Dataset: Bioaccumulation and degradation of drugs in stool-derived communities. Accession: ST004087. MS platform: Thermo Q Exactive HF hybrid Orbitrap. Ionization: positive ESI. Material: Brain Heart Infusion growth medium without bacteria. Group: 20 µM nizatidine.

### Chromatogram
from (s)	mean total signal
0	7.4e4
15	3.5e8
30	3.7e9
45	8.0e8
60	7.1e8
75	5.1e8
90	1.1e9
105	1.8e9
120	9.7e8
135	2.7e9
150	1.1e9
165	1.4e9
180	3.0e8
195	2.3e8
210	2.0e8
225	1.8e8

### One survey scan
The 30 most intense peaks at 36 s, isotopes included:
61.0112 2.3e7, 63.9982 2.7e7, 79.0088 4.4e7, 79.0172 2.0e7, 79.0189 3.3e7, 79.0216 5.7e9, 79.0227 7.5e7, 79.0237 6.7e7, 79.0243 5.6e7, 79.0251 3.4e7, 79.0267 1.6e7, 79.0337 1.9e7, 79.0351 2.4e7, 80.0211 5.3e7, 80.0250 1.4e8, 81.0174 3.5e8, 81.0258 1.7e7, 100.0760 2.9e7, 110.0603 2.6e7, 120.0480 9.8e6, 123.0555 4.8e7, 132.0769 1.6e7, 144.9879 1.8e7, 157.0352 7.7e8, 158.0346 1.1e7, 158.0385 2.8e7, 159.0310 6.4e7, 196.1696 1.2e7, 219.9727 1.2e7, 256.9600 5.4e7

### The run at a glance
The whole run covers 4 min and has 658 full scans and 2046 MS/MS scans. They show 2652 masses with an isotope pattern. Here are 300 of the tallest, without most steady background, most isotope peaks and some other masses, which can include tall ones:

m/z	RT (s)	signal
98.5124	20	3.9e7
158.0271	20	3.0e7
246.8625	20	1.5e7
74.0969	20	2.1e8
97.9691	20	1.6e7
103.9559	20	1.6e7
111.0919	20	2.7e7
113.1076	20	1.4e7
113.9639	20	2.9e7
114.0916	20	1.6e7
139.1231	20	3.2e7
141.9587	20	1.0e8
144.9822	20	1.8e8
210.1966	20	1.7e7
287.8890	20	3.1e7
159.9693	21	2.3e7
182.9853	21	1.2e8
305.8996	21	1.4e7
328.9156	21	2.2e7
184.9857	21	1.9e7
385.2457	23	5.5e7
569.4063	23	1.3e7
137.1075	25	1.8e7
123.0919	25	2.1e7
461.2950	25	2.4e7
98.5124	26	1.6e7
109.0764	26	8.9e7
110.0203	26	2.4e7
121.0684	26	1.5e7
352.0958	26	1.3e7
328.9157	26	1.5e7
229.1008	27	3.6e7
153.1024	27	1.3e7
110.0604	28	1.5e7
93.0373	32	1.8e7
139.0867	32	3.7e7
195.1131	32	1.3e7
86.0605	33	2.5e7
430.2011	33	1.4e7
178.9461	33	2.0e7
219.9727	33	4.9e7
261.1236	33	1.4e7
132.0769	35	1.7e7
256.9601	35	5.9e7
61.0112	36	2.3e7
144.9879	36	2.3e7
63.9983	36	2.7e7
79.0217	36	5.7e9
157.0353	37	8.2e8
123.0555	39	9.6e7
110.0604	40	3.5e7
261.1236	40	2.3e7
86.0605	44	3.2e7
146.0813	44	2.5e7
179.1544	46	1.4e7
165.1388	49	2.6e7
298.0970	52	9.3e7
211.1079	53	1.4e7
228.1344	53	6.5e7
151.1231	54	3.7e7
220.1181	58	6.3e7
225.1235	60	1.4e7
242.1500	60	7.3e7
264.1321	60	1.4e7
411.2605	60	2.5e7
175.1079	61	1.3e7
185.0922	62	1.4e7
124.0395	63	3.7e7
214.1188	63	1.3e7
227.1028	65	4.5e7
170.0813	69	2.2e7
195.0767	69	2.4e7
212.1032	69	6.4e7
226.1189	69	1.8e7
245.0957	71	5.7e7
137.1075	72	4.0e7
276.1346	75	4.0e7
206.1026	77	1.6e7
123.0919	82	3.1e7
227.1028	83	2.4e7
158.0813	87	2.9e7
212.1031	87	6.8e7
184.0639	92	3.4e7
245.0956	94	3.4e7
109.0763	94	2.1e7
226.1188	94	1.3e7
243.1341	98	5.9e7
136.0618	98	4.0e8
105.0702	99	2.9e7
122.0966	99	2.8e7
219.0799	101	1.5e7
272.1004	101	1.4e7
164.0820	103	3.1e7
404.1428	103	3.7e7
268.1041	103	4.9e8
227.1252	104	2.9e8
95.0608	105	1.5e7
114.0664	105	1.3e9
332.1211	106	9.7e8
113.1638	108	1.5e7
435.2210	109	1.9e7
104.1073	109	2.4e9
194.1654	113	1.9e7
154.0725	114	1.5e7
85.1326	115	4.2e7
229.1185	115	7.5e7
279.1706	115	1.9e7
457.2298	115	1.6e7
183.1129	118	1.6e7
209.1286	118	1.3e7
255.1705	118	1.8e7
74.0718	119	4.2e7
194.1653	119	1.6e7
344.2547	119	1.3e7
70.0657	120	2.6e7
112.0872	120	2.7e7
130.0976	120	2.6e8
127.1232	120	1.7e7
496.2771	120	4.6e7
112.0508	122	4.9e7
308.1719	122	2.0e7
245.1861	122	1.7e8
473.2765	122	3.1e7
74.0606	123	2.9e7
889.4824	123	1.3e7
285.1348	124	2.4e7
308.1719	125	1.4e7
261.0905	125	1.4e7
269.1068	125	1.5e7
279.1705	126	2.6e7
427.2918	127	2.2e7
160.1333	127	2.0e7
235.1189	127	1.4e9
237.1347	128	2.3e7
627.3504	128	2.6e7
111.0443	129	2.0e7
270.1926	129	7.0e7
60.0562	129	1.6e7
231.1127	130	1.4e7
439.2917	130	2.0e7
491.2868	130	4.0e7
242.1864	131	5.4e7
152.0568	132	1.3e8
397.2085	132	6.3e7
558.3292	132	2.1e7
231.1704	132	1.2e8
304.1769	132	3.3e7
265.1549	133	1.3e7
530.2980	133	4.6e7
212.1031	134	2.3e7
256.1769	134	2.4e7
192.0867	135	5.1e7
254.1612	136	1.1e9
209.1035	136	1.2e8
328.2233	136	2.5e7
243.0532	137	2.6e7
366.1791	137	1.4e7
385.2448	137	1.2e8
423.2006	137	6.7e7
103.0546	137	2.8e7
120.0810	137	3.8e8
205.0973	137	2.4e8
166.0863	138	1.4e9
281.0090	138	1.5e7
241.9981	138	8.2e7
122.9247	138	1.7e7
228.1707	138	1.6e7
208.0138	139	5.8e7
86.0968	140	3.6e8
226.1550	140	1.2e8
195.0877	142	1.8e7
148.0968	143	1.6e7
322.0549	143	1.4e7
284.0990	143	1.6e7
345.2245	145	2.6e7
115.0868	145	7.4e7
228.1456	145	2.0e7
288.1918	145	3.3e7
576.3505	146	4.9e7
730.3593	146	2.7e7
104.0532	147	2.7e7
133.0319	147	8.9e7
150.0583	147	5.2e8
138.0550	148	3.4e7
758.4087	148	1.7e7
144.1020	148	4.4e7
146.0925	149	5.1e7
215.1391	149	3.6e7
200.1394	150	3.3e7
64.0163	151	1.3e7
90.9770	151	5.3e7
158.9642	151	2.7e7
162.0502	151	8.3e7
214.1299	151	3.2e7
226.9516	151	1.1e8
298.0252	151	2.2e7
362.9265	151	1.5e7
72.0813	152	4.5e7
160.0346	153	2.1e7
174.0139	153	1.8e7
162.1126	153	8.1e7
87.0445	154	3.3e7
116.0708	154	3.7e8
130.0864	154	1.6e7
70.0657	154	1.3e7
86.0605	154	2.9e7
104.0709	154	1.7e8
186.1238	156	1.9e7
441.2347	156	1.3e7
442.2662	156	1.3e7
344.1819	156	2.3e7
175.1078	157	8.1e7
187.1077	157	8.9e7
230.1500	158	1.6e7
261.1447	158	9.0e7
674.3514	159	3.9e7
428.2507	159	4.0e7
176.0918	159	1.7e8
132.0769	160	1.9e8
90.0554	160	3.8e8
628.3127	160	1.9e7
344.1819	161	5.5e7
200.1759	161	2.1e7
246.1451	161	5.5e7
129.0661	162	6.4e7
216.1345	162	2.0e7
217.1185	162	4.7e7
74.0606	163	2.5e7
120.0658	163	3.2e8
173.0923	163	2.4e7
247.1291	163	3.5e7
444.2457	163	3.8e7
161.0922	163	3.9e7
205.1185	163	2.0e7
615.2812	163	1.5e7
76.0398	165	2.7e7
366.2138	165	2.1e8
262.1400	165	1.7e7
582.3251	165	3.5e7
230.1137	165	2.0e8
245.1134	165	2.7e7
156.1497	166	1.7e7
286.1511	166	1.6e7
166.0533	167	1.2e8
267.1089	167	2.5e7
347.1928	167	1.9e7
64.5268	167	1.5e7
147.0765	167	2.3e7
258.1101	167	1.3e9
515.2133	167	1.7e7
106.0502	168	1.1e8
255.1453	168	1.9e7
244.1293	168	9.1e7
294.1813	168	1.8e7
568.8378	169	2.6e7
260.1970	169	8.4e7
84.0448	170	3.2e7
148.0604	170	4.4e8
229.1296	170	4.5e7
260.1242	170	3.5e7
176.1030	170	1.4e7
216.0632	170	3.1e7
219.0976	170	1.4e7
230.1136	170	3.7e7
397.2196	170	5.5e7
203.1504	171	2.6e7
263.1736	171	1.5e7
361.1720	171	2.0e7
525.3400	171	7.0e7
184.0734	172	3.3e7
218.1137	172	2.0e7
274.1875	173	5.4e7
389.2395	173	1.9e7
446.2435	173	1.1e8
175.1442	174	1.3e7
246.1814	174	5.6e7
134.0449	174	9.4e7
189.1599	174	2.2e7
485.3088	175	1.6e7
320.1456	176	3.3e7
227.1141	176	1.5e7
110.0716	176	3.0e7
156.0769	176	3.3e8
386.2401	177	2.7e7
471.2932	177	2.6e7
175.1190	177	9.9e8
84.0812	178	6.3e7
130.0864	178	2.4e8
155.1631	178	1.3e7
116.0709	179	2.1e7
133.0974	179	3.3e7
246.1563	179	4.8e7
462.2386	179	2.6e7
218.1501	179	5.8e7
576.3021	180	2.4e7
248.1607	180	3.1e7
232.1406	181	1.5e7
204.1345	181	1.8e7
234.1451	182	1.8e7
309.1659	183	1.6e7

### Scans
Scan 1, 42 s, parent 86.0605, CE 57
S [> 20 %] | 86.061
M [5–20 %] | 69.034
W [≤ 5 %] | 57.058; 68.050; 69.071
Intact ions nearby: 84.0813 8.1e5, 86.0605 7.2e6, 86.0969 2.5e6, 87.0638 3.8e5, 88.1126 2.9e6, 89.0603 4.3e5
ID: [M+H]+ of C4H7NO; a weak lead is 2-Pyrrolidinone, OC1=NCCC1 or something close to it. Confidence 0.65.
Peak assignments: 86.061 = C4H8NO+ (precursor); 69.034 = C4H5O+; 68.050 = C4H6N+
Candidates, with the chance of each: 2-Pyrrolidinone, OC1=NCCC1 as [M+H]+, p=44%; gamma-Aminobutyric acid, NCCCC(=O)O as [M+H-H2O]+, p=5%; something else, p=51%

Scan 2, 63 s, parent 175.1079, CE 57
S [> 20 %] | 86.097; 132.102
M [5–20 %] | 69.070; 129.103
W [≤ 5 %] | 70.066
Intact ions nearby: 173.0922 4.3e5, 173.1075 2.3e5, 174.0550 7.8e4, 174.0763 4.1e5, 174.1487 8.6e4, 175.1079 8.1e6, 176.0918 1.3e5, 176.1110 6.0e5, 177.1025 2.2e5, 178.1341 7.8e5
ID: [M+H]+ of C7H14N2O3; a weak lead is 2-(carbamoylamino)-3-methylpentanoic acid, CCC(C)C(NC(N)=O)C(=O)O or something close to it. Confidence 0.51. Class: Carboxylic acids and derivatives.
Peak assignments: 132.102 = C6H14NO2+; 129.103 = C6H13N2O+; 86.097 = C5H12N+; 69.070 = C5H9+
Candidates for C7H14N2O3 [M+H]+, with the chance of each: 2-(carbamoylamino)-3-methylpentanoic acid, CCC(C)C(NC(N)=O)C(=O)O, p=40%; CC(C)CC(NC(N)=O)C(=O)O, p=4%; something else, p=56%

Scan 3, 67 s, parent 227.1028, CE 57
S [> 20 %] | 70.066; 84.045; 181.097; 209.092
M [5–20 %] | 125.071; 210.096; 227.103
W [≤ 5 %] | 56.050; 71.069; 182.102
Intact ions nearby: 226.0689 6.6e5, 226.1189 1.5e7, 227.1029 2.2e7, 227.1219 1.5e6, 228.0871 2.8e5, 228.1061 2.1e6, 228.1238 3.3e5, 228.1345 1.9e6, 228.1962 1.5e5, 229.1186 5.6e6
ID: [M+H]+ of C10H14N2O4; a weak lead is Cyclo(Pro-Glu), O=C(O)CCC1NC(=O)C2CCCN2C1=O or something close to it. Confidence 0.64. Class: Carboxylic acids and derivatives.
Peak assignments: 227.103 = C10H15N2O4+ (precursor); 209.092 = C10H13N2O3+; 181.097 = C9H13N2O2+; 125.071 = C6H9N2O+; 84.045 = C4H6NO+; 70.066 = C4H8N+

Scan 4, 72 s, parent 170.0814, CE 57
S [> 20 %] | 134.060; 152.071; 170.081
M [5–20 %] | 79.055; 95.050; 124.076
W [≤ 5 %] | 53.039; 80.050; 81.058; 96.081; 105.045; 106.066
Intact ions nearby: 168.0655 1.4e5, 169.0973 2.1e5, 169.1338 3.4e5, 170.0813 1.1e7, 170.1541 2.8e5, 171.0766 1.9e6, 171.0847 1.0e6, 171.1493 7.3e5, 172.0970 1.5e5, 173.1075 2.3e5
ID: pyridoxine, C8H11NO3, [M+H]+, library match (level 2). SMILES Cc1ncc(CO)c(CO)c1O. Belongs to Organoheterocyclic compounds > Pyridines and derivatives.
Peak assignments: 170.081 = C8H12NO3+ (precursor); 152.071 = C8H10NO2+; 134.060 = C8H8NO+; 124.076 = C7H10NO+; 106.066 = C7H8N+; 96.081 = C6H10N+; 95.050 = C6H7O+; 80.050 = C5H6N+; 79.055 = C6H7+

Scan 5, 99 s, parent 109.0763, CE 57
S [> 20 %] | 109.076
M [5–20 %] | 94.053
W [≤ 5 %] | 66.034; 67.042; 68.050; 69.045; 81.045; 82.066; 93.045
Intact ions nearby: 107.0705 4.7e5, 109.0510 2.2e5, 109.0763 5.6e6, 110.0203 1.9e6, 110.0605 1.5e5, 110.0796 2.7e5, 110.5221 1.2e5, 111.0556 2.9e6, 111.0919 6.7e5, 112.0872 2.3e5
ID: [M+H]+ of 2-Ethylpyrazine (C6H8N2); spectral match. CCc1cnccn1. (Organoheterocyclic compounds / Diazines).
Peak assignments: 109.076 = C6H9N2+ (precursor); 94.053 = C5H6N2+•; 93.045 = C5H5N2+; 82.066 = C5H8N+; 81.045 = C4H5N2+; 68.050 = C4H6N+

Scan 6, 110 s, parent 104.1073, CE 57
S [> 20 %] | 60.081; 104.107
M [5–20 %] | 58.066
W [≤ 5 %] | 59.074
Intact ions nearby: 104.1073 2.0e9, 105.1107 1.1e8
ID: Best structure, with high confidence: Choline, C[N+](C)(C)CCO (C5H14NO, [M]+). Confidence 0.93. Class: Organonitrogen compounds.
Peak assignments: 104.107 = C5H14NO+ (precursor); 60.081 = C3H10N+ protonated trimethylamine; 58.066 = C3H8N+ dimethyliminium
Candidates for C5H14NO [M]+, with the chance of each: Choline, C[N+](C)(C)CCO, p=93%; something else, p=7%

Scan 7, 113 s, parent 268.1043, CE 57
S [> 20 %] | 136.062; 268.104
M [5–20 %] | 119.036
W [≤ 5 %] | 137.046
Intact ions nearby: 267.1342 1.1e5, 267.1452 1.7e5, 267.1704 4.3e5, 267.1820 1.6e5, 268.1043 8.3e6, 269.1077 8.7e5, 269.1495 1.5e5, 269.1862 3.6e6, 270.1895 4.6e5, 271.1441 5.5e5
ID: Adenosine, C10H13N5O4, [M+H]+, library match (level 2). SMILES c1(N)ncnc2c1ncn2C1OC(CO)C(O)C1O. (Purine nucleosides).
Peak assignments: 268.104 = C10H14N5O4+ (precursor); 137.046 = C5H5N4O+; 136.062 = C5H6N5+ protonated adenine; 119.036 = C5H3N4+

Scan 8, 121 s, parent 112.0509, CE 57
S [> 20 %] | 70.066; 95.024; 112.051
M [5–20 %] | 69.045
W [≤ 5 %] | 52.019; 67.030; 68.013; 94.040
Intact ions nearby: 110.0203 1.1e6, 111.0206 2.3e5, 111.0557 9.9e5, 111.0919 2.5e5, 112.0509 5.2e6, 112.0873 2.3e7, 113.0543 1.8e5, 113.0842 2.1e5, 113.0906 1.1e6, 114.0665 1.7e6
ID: [M+H]+ of C4H5N3O, probably Cytosine, N=c1ccnc(O)[nH]1. The spectrum may be mixed.

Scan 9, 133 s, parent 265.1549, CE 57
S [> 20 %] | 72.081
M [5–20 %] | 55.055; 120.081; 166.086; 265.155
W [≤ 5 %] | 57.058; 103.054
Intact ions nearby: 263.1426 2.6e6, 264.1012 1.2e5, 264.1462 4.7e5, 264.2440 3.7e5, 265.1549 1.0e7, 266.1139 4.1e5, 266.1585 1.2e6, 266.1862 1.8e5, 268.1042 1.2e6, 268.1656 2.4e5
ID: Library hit: Valylphenylalanine; C14H20N2O3; [M+H]+; C(=O)(NC(Cc1ccccc1)C(=O)O)C(N)C(C)C. Compound class: Organic acids and derivatives > Carboxylic acids and derivatives.
Peak assignments: 265.155 = C14H21N2O3+ (precursor); 166.086 = C9H12NO2+ (piece *NC(Cc1ccccc1)C(=O)O); 120.081 = C8H10N+ phenylalanine immonium; 103.054 = C8H7+; 72.081 = C4H10N+ valine immonium; 55.055 = C4H7+

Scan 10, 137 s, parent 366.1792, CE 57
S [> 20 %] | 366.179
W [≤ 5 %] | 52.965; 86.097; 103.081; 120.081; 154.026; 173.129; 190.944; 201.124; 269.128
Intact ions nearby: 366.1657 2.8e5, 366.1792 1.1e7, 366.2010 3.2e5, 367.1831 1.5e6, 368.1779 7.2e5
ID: [M+K]+ of C16H29N3O4; a weak lead is Leu-Val-Pro, CC(C)CC(N)C(=O)NC(C(=O)N1CCCC1C(=O)O)C(C)C or something close to it. Confidence 0.51. Class: Carboxylic acids and derivatives. This ion alone may not settle the call.
Peak assignments: 366.179 = C16H29KN3O4+ (precursor); 269.128 = C11H22KN2O3+; 201.124 = C9H17N2O3+; 173.129 = C8H17N2O2+; 154.026 = C5H9KNO2+; 120.081 = C8H10N+; 86.097 = C5H12N+

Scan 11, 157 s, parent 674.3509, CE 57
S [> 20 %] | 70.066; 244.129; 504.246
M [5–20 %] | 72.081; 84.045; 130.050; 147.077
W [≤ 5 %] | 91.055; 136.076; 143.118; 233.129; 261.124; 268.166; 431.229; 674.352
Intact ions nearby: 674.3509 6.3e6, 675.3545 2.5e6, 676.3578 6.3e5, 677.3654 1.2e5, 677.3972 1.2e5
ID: [M+H]+ of C32H47N7O9; a weak lead is CC(N)C(=O)NC(C(=O)N1CCCC1C(=O)NC(Cc1ccc(O)cc1)C(=O)N1CCCC1C(=O)NC(CCC(N)=O)C(=O)O)C(C)C or something close to it. Confidence 0.55. Class: Carboxylic acids and derivatives.
Peak assignments: 674.352 = C32H48N7O9+ (precursor); 504.246 = C24H34N5O7+; 261.124 = C14H17N2O3+; 244.129 = C10H18N3O4+; 233.129 = C13H17N2O2+; 147.077 = C5H11N2O3+; 130.050 = C5H8NO3+; 84.045 = C4H6NO+; 72.081 = C4H10N+; 70.066 = C4H8N+

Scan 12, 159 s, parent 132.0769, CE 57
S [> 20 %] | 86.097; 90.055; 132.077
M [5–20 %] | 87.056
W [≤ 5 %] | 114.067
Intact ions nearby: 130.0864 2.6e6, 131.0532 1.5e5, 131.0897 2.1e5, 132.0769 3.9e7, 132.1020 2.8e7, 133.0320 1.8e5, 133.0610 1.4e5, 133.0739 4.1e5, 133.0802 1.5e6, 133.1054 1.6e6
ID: C4H9N3O2, seen as [M+H]+. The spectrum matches Creatine, CN(CC(=O)O)C(=N)N (MSI level 2). Belongs to Organic acids and derivatives / Carboxylic acids and derivatives.
Peak assignments: 132.077 = C4H10N3O2+ (precursor); 114.067 = C4H8N3O+; 90.055 = C3H8NO2+; 87.056 = C3H7N2O+

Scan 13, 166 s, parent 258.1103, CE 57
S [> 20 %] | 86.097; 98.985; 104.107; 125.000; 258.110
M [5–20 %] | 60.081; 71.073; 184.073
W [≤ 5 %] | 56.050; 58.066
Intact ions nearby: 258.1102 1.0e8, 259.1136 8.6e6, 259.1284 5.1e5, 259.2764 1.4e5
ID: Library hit: Glycero-3-phosphocholine; C8H20NO6P; [M+H]+; C[N+](C)(C)CCOP(=O)([O-])OCC(O)CO. (Lipids and lipid-like molecules / Glycerophospholipids).
Peak assignments: 258.110 = C8H21NO6P+ (precursor); 184.073 = C5H15NO4P+; 125.000 = C2H6O4P+; 104.107 = C5H14NO+; 98.985 = H4O4P+; 86.097 = C5H12N+; 60.081 = C3H10N+; 58.066 = C3H8N+; 56.050 = C3H6N+

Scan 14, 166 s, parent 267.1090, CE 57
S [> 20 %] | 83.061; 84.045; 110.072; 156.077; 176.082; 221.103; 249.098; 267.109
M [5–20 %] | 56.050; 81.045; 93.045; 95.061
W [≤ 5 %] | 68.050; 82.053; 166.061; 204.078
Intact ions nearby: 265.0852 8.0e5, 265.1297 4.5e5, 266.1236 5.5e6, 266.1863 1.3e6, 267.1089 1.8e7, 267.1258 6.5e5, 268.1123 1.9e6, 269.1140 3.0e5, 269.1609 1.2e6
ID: [M+H]+ of C11H14N4O4; a weak lead is O=C1CCC(C(=O)NC(Cc2cnc[nH]2)C(=O)O)N1 or something close to it. Confidence 0.62. Class: Carboxylic acids and derivatives.
Peak assignments: 267.109 = C11H15N4O4+ (precursor); 249.098 = C11H13N4O3+; 221.103 = C10H13N4O2+; 176.082 = C9H10N3O+; 156.077 = C6H10N3O2+; 110.072 = C5H8N3+; 95.061 = C5H7N2+; 93.045 = C5H5N2+; 84.045 = C4H6NO+; 83.061 = C4H7N2+; 81.045 = C4H5N2+; 56.050 = C3H6N+

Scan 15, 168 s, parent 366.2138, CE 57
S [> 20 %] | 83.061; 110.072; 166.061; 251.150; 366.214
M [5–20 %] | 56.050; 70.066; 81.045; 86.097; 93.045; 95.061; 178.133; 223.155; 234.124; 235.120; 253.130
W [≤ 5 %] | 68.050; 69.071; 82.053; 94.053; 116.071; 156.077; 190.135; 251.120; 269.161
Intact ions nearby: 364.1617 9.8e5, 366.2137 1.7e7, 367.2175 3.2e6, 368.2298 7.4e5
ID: [M+H]+ of C17H27N5O4; a weak lead is CC(C)CC(N)C(=O)NC(Cc1cnc[nH]1)C(=O)N1CCCC1C(=O)O or something close to it. Confidence 0.52.
Peak assignments: 366.214 = C17H28N5O4+ (precursor); 253.130 = C11H17N4O3+; 251.150 = C12H19N4O2+; 235.120 = C11H15N4O2+; 234.124 = C12H16N3O2+; 223.155 = C11H19N4O+; 178.133 = C10H16N3+; 166.061 = C7H8N3O2+; 156.077 = C6H10N3O2+; 110.072 = C5H8N3+; 95.061 = C5H7N2+; 93.045 = C5H5N2+; 86.097 = C5H12N+; 83.061 = C4H7N2+; 81.045 = C4H5N2+; 70.066 = C4H8N+; 56.050 = C3H6N+
Candidates for C17H27N5O4 [M+H]+, with the chance of each: CC(C)CC(N)C(=O)NC(Cc1cnc[nH]1)C(=O)N1CCCC1C(=O)O, p=39%; CCC(C)C(N)C(=O)NC(Cc1cnc[nH]1)C(=O)N1CCCC1C(=O)O, p=17%; something else, p=44%

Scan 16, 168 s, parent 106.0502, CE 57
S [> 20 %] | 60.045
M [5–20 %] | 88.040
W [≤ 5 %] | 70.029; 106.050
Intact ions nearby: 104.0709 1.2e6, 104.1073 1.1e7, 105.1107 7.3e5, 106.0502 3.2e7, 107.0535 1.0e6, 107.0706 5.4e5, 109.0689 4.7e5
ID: Best structure, with high confidence: SERINE, NC(CO)C(=O)O (C3H7NO3, [M+H]+). Confidence 0.92. Class: Carboxylic acids and derivatives.
Peak assignments: 106.050 = C3H8NO3+ (precursor); 88.040 = C3H6NO2+; 60.045 = C2H6NO+
Candidates for C3H7NO3 [M+H]+, with the chance of each: SERINE, NC(CO)C(=O)O, p=92%; something else, p=8%

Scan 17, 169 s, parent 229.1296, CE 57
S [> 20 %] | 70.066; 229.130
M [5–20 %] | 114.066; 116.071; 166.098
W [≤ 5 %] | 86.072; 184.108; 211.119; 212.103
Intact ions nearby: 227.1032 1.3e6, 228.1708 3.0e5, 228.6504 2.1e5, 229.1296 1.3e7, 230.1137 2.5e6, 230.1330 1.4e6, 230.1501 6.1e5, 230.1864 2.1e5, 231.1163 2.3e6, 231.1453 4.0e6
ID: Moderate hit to N(delta)-(5-Methyl-4-oxo-2-imidazolin-2-yl)ornithine, CC1N=C(NCCCC(N)C(=O)O)NC1=O; C9H16N4O3 as [M+H]+. The formula is firmer than the structure. Alternative with the same formula: Cc1[nH]c(NCCCC(N)C(=O)O)nc1O. (Organic acids and derivatives / Carboxylic acids and derivatives).
Peak assignments: 229.130 = C9H17N4O3+ (precursor); 212.103 = C9H14N3O3+; 211.119 = C9H15N4O2+; 184.108 = C8H14N3O2+; 166.098 = C8H12N3O+; 116.071 = C5H10NO2+; 114.066 = C4H8N3O+; 86.072 = C3H8N3+; 70.066 = C4H8N+

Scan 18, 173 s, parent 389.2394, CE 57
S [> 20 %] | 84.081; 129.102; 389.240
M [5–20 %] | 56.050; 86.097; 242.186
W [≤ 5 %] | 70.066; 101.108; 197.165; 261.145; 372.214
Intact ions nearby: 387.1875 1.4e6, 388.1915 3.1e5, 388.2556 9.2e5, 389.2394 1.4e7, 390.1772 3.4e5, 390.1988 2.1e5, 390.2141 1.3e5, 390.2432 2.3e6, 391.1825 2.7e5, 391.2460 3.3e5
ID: [M+H]+ of C17H32N4O6; a weak lead is Lys-Ile-Glu, CCC(C)C(NC(=O)C(N)CCCCN)C(=O)NC(CCC(=O)O)C(=O)O or something close to it. Confidence 0.51. Class: Polypeptides.
Peak assignments: 389.240 = C17H33N4O6+ (precursor); 242.186 = C12H24N3O2+; 197.165 = C11H21N2O+; 129.102 = C6H13N2O+; 86.097 = C5H12N+; 84.081 = C5H10N+; 56.050 = C3H6N+
Candidates for C17H32N4O6 [M+H]+, with the chance of each: Lys-Ile-Glu, CCC(C)C(NC(=O)C(N)CCCCN)C(=O)NC(CCC(=O)O)C(=O)O, p=30%; Lys-Leu-Glu, CC(C)CC(NC(=O)C(N)CCCCN)C(=O)NC(CCC(=O)O)C(=O)O, p=11%; something else, p=59%

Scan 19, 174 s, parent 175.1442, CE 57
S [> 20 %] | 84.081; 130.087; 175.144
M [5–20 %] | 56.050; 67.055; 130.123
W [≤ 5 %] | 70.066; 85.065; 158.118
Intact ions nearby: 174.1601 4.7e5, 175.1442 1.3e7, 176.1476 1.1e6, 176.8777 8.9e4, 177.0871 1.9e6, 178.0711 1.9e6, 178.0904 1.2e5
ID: N6,N6-Dimethyllysine, C8H18N2O2, [M+H]+, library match (level 2). SMILES CN(C)CCCCC(N)C(=O)O. Class: Carboxylic acids and derivatives.
Peak assignments: 175.144 = C8H19N2O2+ (precursor); 130.123 = C7H16NO+; 130.087 = C6H12NO2+; 85.065 = C5H9O+; 84.081 = C5H10N+; 67.055 = C5H7+; 56.050 = C3H6N+

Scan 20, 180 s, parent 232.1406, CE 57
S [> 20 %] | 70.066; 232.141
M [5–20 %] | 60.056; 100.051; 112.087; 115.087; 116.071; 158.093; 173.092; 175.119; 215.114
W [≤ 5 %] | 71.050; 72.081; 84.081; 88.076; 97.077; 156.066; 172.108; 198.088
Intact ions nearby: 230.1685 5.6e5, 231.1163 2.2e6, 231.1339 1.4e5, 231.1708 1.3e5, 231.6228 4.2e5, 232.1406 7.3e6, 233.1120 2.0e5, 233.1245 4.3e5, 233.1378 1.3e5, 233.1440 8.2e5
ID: [M+H]+ of C8H17N5O3; a weak lead is Gly-Arg, N=C(N)NCCCC(NC(=O)CN)C(=O)O or something close to it. Confidence 0.66. Class: Carboxylic acids and derivatives.
Peak assignments: 232.141 = C8H18N5O3+ (precursor); 215.114 = C8H15N4O3+; 175.119 = C6H15N4O2+; 173.092 = C7H13N2O3+; 158.093 = C6H12N3O2+; 116.071 = C5H10NO2+; 115.087 = C5H11N2O+; 112.087 = C5H10N3+; 100.051 = C3H6N3O+; 72.081 = C4H10N+; 71.050 = C4H7O+; 70.066 = C4H8N+

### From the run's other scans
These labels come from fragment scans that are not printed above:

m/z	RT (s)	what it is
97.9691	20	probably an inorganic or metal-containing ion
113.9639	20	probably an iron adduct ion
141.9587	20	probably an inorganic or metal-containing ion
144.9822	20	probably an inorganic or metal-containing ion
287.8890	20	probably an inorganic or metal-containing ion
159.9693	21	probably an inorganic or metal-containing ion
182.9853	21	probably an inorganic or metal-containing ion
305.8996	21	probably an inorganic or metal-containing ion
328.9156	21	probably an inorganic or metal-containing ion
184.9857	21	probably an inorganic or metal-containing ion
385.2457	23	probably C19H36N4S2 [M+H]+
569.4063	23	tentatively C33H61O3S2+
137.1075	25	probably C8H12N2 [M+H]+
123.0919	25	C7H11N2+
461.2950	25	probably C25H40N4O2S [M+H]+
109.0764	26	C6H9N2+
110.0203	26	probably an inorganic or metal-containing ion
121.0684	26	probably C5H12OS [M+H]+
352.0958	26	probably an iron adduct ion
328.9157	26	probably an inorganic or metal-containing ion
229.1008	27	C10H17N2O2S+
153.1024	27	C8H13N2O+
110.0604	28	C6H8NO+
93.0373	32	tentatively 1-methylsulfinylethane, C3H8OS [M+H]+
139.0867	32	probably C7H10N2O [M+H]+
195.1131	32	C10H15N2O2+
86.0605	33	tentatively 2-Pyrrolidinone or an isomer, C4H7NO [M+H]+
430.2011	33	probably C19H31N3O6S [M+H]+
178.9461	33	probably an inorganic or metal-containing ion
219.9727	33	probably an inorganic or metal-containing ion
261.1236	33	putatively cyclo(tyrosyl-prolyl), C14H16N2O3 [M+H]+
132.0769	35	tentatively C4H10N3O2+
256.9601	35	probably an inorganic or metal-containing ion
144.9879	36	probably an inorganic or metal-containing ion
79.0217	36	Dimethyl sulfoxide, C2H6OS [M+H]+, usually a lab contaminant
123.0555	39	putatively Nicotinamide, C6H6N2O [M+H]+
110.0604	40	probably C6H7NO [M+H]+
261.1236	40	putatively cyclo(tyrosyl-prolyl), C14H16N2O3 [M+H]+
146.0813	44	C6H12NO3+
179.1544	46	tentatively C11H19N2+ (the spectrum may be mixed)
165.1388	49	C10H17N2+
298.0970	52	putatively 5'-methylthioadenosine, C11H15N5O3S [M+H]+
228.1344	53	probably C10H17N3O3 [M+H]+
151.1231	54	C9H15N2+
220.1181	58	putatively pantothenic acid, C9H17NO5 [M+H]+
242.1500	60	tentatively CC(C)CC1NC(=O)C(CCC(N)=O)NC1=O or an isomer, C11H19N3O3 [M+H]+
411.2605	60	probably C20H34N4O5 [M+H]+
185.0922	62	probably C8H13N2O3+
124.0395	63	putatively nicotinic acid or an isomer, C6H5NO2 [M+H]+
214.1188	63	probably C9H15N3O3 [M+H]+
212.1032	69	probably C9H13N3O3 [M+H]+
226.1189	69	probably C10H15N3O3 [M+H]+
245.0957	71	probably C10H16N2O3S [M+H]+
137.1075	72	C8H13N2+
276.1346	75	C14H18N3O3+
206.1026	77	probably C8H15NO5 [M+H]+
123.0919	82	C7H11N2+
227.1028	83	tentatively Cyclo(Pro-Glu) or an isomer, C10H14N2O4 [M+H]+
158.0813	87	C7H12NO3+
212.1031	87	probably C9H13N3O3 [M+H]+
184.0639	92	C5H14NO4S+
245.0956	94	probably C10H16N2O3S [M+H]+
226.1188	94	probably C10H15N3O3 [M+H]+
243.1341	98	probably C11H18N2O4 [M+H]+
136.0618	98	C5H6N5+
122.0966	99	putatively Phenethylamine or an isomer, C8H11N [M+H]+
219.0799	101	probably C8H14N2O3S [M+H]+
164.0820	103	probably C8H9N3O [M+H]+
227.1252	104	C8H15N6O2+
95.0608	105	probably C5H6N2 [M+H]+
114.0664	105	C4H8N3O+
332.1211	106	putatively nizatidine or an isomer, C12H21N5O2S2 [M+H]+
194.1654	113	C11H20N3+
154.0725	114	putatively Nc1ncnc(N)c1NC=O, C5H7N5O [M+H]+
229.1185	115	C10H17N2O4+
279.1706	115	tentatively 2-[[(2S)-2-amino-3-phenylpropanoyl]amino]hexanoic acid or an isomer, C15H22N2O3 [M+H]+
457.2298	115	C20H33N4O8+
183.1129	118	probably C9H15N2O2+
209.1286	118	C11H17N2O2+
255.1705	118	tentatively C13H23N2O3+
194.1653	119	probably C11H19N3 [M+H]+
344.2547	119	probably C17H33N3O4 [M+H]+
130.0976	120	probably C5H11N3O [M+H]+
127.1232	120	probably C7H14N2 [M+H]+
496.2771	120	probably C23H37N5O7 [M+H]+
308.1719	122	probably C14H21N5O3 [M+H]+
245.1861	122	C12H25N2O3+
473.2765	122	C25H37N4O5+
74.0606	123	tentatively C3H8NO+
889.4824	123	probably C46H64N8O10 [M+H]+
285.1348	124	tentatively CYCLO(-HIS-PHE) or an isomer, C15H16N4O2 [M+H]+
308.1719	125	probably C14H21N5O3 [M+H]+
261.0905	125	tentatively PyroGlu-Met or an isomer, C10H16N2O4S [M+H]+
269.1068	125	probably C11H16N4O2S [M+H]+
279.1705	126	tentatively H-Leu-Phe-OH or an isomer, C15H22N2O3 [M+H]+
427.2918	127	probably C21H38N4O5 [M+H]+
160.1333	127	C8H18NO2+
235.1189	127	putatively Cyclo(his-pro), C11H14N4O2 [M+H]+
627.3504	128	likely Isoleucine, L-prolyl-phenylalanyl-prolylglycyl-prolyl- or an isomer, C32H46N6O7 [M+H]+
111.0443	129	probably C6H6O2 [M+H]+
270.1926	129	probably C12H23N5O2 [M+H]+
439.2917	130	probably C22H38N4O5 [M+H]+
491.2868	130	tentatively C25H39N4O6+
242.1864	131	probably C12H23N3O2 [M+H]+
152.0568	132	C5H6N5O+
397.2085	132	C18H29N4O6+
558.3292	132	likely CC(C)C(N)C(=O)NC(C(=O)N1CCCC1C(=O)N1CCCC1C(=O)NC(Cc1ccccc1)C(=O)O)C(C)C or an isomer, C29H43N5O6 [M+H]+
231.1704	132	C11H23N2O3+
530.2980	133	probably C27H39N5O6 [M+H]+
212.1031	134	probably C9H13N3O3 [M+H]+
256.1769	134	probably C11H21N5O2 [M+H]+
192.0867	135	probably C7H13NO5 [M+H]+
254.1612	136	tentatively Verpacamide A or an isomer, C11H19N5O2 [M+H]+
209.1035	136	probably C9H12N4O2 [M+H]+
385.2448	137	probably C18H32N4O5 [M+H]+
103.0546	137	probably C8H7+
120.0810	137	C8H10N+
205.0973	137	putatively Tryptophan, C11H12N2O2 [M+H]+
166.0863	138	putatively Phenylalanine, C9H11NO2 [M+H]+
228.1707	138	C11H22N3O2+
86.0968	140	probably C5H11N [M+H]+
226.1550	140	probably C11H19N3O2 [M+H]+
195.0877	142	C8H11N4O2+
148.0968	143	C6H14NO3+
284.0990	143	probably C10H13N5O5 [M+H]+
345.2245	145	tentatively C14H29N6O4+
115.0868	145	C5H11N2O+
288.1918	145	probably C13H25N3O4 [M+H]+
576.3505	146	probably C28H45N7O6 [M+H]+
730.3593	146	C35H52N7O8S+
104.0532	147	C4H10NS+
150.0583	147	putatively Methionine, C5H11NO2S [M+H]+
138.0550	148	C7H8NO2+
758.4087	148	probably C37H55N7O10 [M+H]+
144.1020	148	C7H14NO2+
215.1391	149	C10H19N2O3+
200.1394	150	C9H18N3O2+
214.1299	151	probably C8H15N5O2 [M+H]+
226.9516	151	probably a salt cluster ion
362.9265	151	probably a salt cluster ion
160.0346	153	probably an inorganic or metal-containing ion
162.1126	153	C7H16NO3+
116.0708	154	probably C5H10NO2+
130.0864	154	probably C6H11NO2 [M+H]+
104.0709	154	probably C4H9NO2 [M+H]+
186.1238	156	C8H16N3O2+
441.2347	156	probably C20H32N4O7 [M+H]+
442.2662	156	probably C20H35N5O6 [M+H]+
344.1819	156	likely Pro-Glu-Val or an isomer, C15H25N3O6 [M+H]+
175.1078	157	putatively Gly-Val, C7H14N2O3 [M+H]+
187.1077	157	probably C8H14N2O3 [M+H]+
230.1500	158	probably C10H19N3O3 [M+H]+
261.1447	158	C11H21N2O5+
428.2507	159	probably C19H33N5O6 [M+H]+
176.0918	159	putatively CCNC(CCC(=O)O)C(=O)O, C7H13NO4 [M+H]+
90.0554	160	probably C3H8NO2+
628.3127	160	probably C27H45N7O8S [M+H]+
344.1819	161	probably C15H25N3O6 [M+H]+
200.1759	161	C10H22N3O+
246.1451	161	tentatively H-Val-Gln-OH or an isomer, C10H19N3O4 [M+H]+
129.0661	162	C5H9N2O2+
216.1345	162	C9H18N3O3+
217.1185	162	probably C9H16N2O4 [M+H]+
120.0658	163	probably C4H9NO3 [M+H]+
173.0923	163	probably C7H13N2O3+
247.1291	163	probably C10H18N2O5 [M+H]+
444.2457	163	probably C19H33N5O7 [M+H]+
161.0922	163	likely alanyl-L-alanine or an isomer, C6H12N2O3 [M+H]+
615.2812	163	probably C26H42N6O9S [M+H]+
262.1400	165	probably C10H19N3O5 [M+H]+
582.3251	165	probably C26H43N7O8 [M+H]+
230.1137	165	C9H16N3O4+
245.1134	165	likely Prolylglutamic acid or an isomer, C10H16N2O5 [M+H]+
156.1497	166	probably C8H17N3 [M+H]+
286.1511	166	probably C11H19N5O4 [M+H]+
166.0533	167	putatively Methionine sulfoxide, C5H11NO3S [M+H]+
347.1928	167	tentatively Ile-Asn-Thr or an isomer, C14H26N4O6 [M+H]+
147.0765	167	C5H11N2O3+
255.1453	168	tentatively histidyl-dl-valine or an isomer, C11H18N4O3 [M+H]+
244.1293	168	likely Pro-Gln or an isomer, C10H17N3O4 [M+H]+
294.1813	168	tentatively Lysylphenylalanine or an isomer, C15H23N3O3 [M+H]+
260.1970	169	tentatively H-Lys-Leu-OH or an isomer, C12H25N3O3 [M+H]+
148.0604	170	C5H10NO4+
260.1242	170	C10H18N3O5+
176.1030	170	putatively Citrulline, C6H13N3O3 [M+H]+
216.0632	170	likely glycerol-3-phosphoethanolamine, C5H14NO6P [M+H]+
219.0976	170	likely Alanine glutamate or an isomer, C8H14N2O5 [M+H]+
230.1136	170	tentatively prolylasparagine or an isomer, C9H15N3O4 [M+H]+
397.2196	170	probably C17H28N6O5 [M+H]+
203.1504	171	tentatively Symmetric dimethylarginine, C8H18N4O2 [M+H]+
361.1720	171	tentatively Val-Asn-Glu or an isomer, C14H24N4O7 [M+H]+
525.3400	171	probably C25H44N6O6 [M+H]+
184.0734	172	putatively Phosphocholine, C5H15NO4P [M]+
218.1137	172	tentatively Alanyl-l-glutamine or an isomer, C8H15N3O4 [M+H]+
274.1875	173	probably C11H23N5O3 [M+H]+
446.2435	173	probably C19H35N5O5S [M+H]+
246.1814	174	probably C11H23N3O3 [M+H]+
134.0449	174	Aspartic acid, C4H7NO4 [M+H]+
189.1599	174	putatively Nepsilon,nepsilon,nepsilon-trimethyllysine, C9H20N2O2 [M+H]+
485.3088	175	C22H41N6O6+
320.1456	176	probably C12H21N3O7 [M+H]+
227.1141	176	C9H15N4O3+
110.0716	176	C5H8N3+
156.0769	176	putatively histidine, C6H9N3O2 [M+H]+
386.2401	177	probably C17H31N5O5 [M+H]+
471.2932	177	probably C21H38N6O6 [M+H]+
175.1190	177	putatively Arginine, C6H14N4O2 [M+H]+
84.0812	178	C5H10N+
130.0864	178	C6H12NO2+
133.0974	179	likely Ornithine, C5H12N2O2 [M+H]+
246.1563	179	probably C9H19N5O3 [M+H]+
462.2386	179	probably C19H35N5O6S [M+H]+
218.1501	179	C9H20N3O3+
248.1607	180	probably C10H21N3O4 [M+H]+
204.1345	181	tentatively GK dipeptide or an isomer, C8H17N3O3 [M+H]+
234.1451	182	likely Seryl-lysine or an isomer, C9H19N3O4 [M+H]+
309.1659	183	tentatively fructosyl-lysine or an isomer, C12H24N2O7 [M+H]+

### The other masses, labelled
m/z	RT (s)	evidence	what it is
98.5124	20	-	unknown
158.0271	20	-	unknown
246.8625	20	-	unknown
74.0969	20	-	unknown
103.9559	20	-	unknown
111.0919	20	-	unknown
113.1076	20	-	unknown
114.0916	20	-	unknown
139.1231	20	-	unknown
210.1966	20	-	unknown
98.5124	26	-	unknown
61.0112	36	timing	probably [M+H-H2O]+ of the molecule that gives 79.0217 (Dimethyl sulfoxide), usually a lab contaminant
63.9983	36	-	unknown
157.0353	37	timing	probably [2M+H]+ of the molecule that gives 79.0217 (Dimethyl sulfoxide), usually a lab contaminant
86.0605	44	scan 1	tentatively 2-Pyrrolidinone or an isomer, C4H7NO [M+H]+
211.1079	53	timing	probably [M+H-NH3]+ of the molecule that gives 228.1344 (C10H17N3O3)
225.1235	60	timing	probably [M+H-NH3]+ of the molecule that gives 242.1500 (tentatively CC(C)CC1NC(=O)C(CCC(N)=O)NC1=O or an isomer)
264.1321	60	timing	probably [M+Na]+ of the molecule that gives 242.1500 (tentatively CC(C)CC1NC(=O)C(CCC(N)=O)NC1=O or an isomer)
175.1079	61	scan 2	tentatively 2-(carbamoylamino)-3-methylpentanoic acid or an isomer, C7H14N2O3 [M+H]+
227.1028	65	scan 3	tentatively Cyclo(Pro-Glu) or an isomer, C10H14N2O4 [M+H]+
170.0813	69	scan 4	putatively pyridoxine, C8H11NO3 [M+H]+
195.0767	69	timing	probably [M+H-NH3]+ of the molecule that gives 212.1032 (C9H13N3O3)
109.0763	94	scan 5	putatively 2-Ethylpyrazine, C6H8N2 [M+H]+
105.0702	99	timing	probably [M+H-NH3]+ of the molecule that gives 122.0966 (putatively Phenethylamine or an isomer)
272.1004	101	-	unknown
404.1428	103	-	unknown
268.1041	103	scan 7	putatively Adenosine, C10H13N5O4 [M+H]+
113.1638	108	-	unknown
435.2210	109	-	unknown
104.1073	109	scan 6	Choline, C5H14NO [M]+
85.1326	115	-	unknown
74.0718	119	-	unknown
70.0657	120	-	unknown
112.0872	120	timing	probably [M+H-H2O]+ of the molecule that gives 130.0976 (C5H11N3O)
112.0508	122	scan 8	likely Cytosine, C4H5N3O [M+H]+ (the spectrum may be mixed)
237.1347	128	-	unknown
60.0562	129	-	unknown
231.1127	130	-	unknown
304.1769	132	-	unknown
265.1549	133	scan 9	putatively Valylphenylalanine, C14H20N2O3 [M+H]+
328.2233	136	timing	probably [M+H]+ of the molecule that gives 366.1791 (tentatively Leu-Val-Pro or an isomer)
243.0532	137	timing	probably [M+K]+ of the molecule that gives 205.0973 (putatively Tryptophan)
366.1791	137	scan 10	tentatively Leu-Val-Pro or an isomer, C16H29N3O4 [M+K]+
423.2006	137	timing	probably [M+K]+ of the molecule that gives 385.2448 (C18H32N4O5)
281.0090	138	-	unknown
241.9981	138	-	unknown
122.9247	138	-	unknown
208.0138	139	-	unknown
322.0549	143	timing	probably [M+K]+ of the molecule that gives 284.0990 (C10H13N5O5)
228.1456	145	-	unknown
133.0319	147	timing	probably [M+H-NH3]+ of the molecule that gives 150.0583 (putatively Methionine)
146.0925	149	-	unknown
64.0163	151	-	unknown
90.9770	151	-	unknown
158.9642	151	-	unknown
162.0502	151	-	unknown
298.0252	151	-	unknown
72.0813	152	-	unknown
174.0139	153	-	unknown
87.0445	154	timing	probably [M+H-NH3]+ of the molecule that gives 104.0709 (C4H9NO2)
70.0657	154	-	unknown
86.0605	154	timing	probably [M+H-H2O]+ of the molecule that gives 104.0709 (C4H9NO2)
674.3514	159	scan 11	tentatively CC(N)C(=O)NC(C(=O)N1CCCC1C(=O)NC(Cc1ccc(O)cc1)C(=O)N1CCCC1C(=O)NC(CCC(N)=O)C(=O)O)C(C)C or an isomer, C32H47N7O9 [M+H]+
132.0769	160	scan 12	putatively Creatine, C4H9N3O2 [M+H]+
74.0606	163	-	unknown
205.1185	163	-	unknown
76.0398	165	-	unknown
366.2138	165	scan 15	tentatively CC(C)CC(N)C(=O)NC(Cc1cnc[nH]1)C(=O)N1CCCC1C(=O)O or an isomer, C17H27N5O4 [M+H]+
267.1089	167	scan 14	tentatively O=C1CCC(C(=O)NC(Cc2cnc[nH]2)C(=O)O)N1 or an isomer, C11H14N4O4 [M+H]+
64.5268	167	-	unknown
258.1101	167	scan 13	putatively Glycero-3-phosphocholine, C8H20NO6P [M+H]+
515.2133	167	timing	probably [2M+H]+ of the molecule that gives 258.1101 (putatively Glycero-3-phosphocholine)
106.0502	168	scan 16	SERINE, C3H7NO3 [M+H]+
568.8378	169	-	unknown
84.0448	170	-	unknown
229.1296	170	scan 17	tentatively N(delta)-(5-Methyl-4-oxo-2-imidazolin-2-yl)ornithine or an isomer, C9H16N4O3 [M+H]+
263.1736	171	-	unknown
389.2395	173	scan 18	tentatively Lys-Ile-Glu or an isomer, C17H32N4O6 [M+H]+
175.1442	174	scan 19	putatively N6,N6-Dimethyllysine, C8H18N2O2 [M+H]+
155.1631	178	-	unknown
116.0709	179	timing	probably [M+H-NH3]+ of the molecule that gives 133.0974 (likely Ornithine)
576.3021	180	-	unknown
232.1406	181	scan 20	tentatively Gly-Arg or an isomer, C8H17N5O3 [M+H]+

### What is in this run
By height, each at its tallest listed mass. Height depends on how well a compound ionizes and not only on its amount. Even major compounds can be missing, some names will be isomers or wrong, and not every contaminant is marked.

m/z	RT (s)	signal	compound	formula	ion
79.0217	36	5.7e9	Dimethyl sulfoxide, usually a lab contaminant	C2H6OS	[M+H]+
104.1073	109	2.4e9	Choline	C5H14NO	[M]+
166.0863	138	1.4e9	putatively Phenylalanine	C9H11NO2	[M+H]+
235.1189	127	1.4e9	putatively Cyclo(his-pro)	C11H14N4O2	[M+H]+
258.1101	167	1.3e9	putatively Glycero-3-phosphocholine	C8H20NO6P	[M+H]+
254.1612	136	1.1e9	tentatively Verpacamide A or an isomer	C11H19N5O2	[M+H]+
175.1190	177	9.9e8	putatively Arginine	C6H14N4O2	[M+H]+
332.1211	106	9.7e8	putatively nizatidine or an isomer	C12H21N5O2S2	[M+H]+
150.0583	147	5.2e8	putatively Methionine	C5H11NO2S	[M+H]+
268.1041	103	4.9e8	putatively Adenosine	C10H13N5O4	[M+H]+
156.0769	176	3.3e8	putatively histidine	C6H9N3O2	[M+H]+
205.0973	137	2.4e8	putatively Tryptophan	C11H12N2O2	[M+H]+
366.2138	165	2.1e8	tentatively CC(C)CC(N)C(=O)NC(Cc1cnc[nH]1)C(=O)N1CCCC1C(=O)O or an isomer	C17H27N5O4	[M+H]+
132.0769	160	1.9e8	putatively Creatine	C4H9N3O2	[M+H]+
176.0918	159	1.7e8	putatively CCNC(CCC(=O)O)C(=O)O	C7H13NO4	[M+H]+
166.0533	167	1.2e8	putatively Methionine sulfoxide	C5H11NO3S	[M+H]+
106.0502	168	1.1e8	SERINE	C3H7NO3	[M+H]+
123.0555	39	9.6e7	putatively Nicotinamide	C6H6N2O	[M+H]+
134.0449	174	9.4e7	Aspartic acid	C4H7NO4	[M+H]+
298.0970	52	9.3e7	putatively 5'-methylthioadenosine	C11H15N5O3S	[M+H]+
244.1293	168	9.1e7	likely Pro-Gln or an isomer	C10H17N3O4	[M+H]+
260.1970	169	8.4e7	tentatively H-Lys-Leu-OH or an isomer	C12H25N3O3	[M+H]+
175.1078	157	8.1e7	putatively Gly-Val	C7H14N2O3	[M+H]+
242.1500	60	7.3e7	tentatively CC(C)CC1NC(=O)C(CCC(N)=O)NC1=O or an isomer	C11H19N3O3	[M+H]+
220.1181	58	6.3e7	putatively pantothenic acid	C9H17NO5	[M+H]+
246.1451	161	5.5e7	tentatively H-Val-Gln-OH or an isomer	C10H19N3O4	[M+H]+
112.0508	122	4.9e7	likely Cytosine (the spectrum may be mixed)	C4H5N3O	[M+H]+
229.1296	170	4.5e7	tentatively N(delta)-(5-Methyl-4-oxo-2-imidazolin-2-yl)ornithine or an isomer	C9H16N4O3	[M+H]+
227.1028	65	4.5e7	tentatively Cyclo(Pro-Glu) or an isomer	C10H14N2O4	[M+H]+
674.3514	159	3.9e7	tentatively CC(N)C(=O)NC(C(=O)N1CCCC1C(=O)NC(Cc1ccc(O)cc1)C(=O)N1CCCC1C(=O)NC(CCC(N)=O)C(=O)O)C(C)C or an isomer	C32H47N7O9	[M+H]+
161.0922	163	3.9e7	likely alanyl-L-alanine or an isomer	C6H12N2O3	[M+H]+
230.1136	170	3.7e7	tentatively prolylasparagine or an isomer	C9H15N3O4	[M+H]+
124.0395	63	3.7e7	putatively nicotinic acid or an isomer	C6H5NO2	[M+H]+
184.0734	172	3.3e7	putatively Phosphocholine	C5H15NO4P	[M]+
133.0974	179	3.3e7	likely Ornithine	C5H12N2O2	[M+H]+
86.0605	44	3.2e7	tentatively 2-Pyrrolidinone or an isomer	C4H7NO	[M+H]+
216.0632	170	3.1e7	likely glycerol-3-phosphoethanolamine	C5H14NO6P	[M+H]+
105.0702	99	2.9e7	putatively Phenethylamine or an isomer	C8H11N	probably [M+H-NH3]+
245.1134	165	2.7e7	likely Prolylglutamic acid or an isomer	C10H16N2O5	[M+H]+
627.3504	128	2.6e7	likely Isoleucine, L-prolyl-phenylalanyl-prolylglycyl-prolyl- or an isomer	C32H46N6O7	[M+H]+
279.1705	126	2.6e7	tentatively H-Leu-Phe-OH or an isomer	C15H22N2O3	[M+H]+
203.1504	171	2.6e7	tentatively Symmetric dimethylarginine	C8H18N4O2	[M+H]+
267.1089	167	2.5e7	tentatively O=C1CCC(C(=O)NC(Cc2cnc[nH]2)C(=O)O)N1 or an isomer	C11H14N4O4	[M+H]+
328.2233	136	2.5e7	tentatively Leu-Val-Pro or an isomer	C16H29N3O4	probably [M+H]+
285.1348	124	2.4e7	tentatively CYCLO(-HIS-PHE) or an isomer	C15H16N4O2	[M+H]+
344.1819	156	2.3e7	likely Pro-Glu-Val or an isomer	C15H25N3O6	[M+H]+
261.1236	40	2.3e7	putatively cyclo(tyrosyl-prolyl)	C14H16N2O3	[M+H]+
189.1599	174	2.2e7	putatively Nepsilon,nepsilon,nepsilon-trimethyllysine	C9H20N2O2	[M+H]+
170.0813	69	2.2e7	putatively pyridoxine	C8H11NO3	[M+H]+
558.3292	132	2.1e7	likely CC(C)C(N)C(=O)NC(C(=O)N1CCCC1C(=O)N1CCCC1C(=O)NC(Cc1ccccc1)C(=O)O)C(C)C or an isomer	C29H43N5O6	[M+H]+
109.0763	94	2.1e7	putatively 2-Ethylpyrazine	C6H8N2	[M+H]+
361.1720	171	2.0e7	tentatively Val-Asn-Glu or an isomer	C14H24N4O7	[M+H]+
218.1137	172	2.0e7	tentatively Alanyl-l-glutamine or an isomer	C8H15N3O4	[M+H]+
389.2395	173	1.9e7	tentatively Lys-Ile-Glu or an isomer	C17H32N4O6	[M+H]+
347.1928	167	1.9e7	tentatively Ile-Asn-Thr or an isomer	C14H26N4O6	[M+H]+
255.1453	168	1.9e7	tentatively histidyl-dl-valine or an isomer	C11H18N4O3	[M+H]+
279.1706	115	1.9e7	tentatively 2-[[(2S)-2-amino-3-phenylpropanoyl]amino]hexanoic acid or an isomer	C15H22N2O3	[M+H]+
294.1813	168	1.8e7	tentatively Lysylphenylalanine or an isomer	C15H23N3O3	[M+H]+
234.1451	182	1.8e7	likely Seryl-lysine or an isomer	C9H19N3O4	[M+H]+
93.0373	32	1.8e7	tentatively 1-methylsulfinylethane	C3H8OS	[M+H]+
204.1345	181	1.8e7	tentatively GK dipeptide or an isomer	C8H17N3O3	[M+H]+
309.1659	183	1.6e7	tentatively fructosyl-lysine or an isomer	C12H24N2O7	[M+H]+
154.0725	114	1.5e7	putatively Nc1ncnc(N)c1NC=O	C5H7N5O	[M+H]+
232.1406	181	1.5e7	tentatively Gly-Arg or an isomer	C8H17N5O3	[M+H]+
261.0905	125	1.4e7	tentatively PyroGlu-Met or an isomer	C10H16N2O4S	[M+H]+
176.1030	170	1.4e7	putatively Citrulline	C6H13N3O3	[M+H]+
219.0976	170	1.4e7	likely Alanine glutamate or an isomer	C8H14N2O5	[M+H]+
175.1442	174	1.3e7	putatively N6,N6-Dimethyllysine	C8H18N2O2	[M+H]+
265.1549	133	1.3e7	putatively Valylphenylalanine	C14H20N2O3	[M+H]+
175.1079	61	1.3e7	tentatively 2-(carbamoylamino)-3-methylpentanoic acid or an isomer	C7H14N2O3	[M+H]+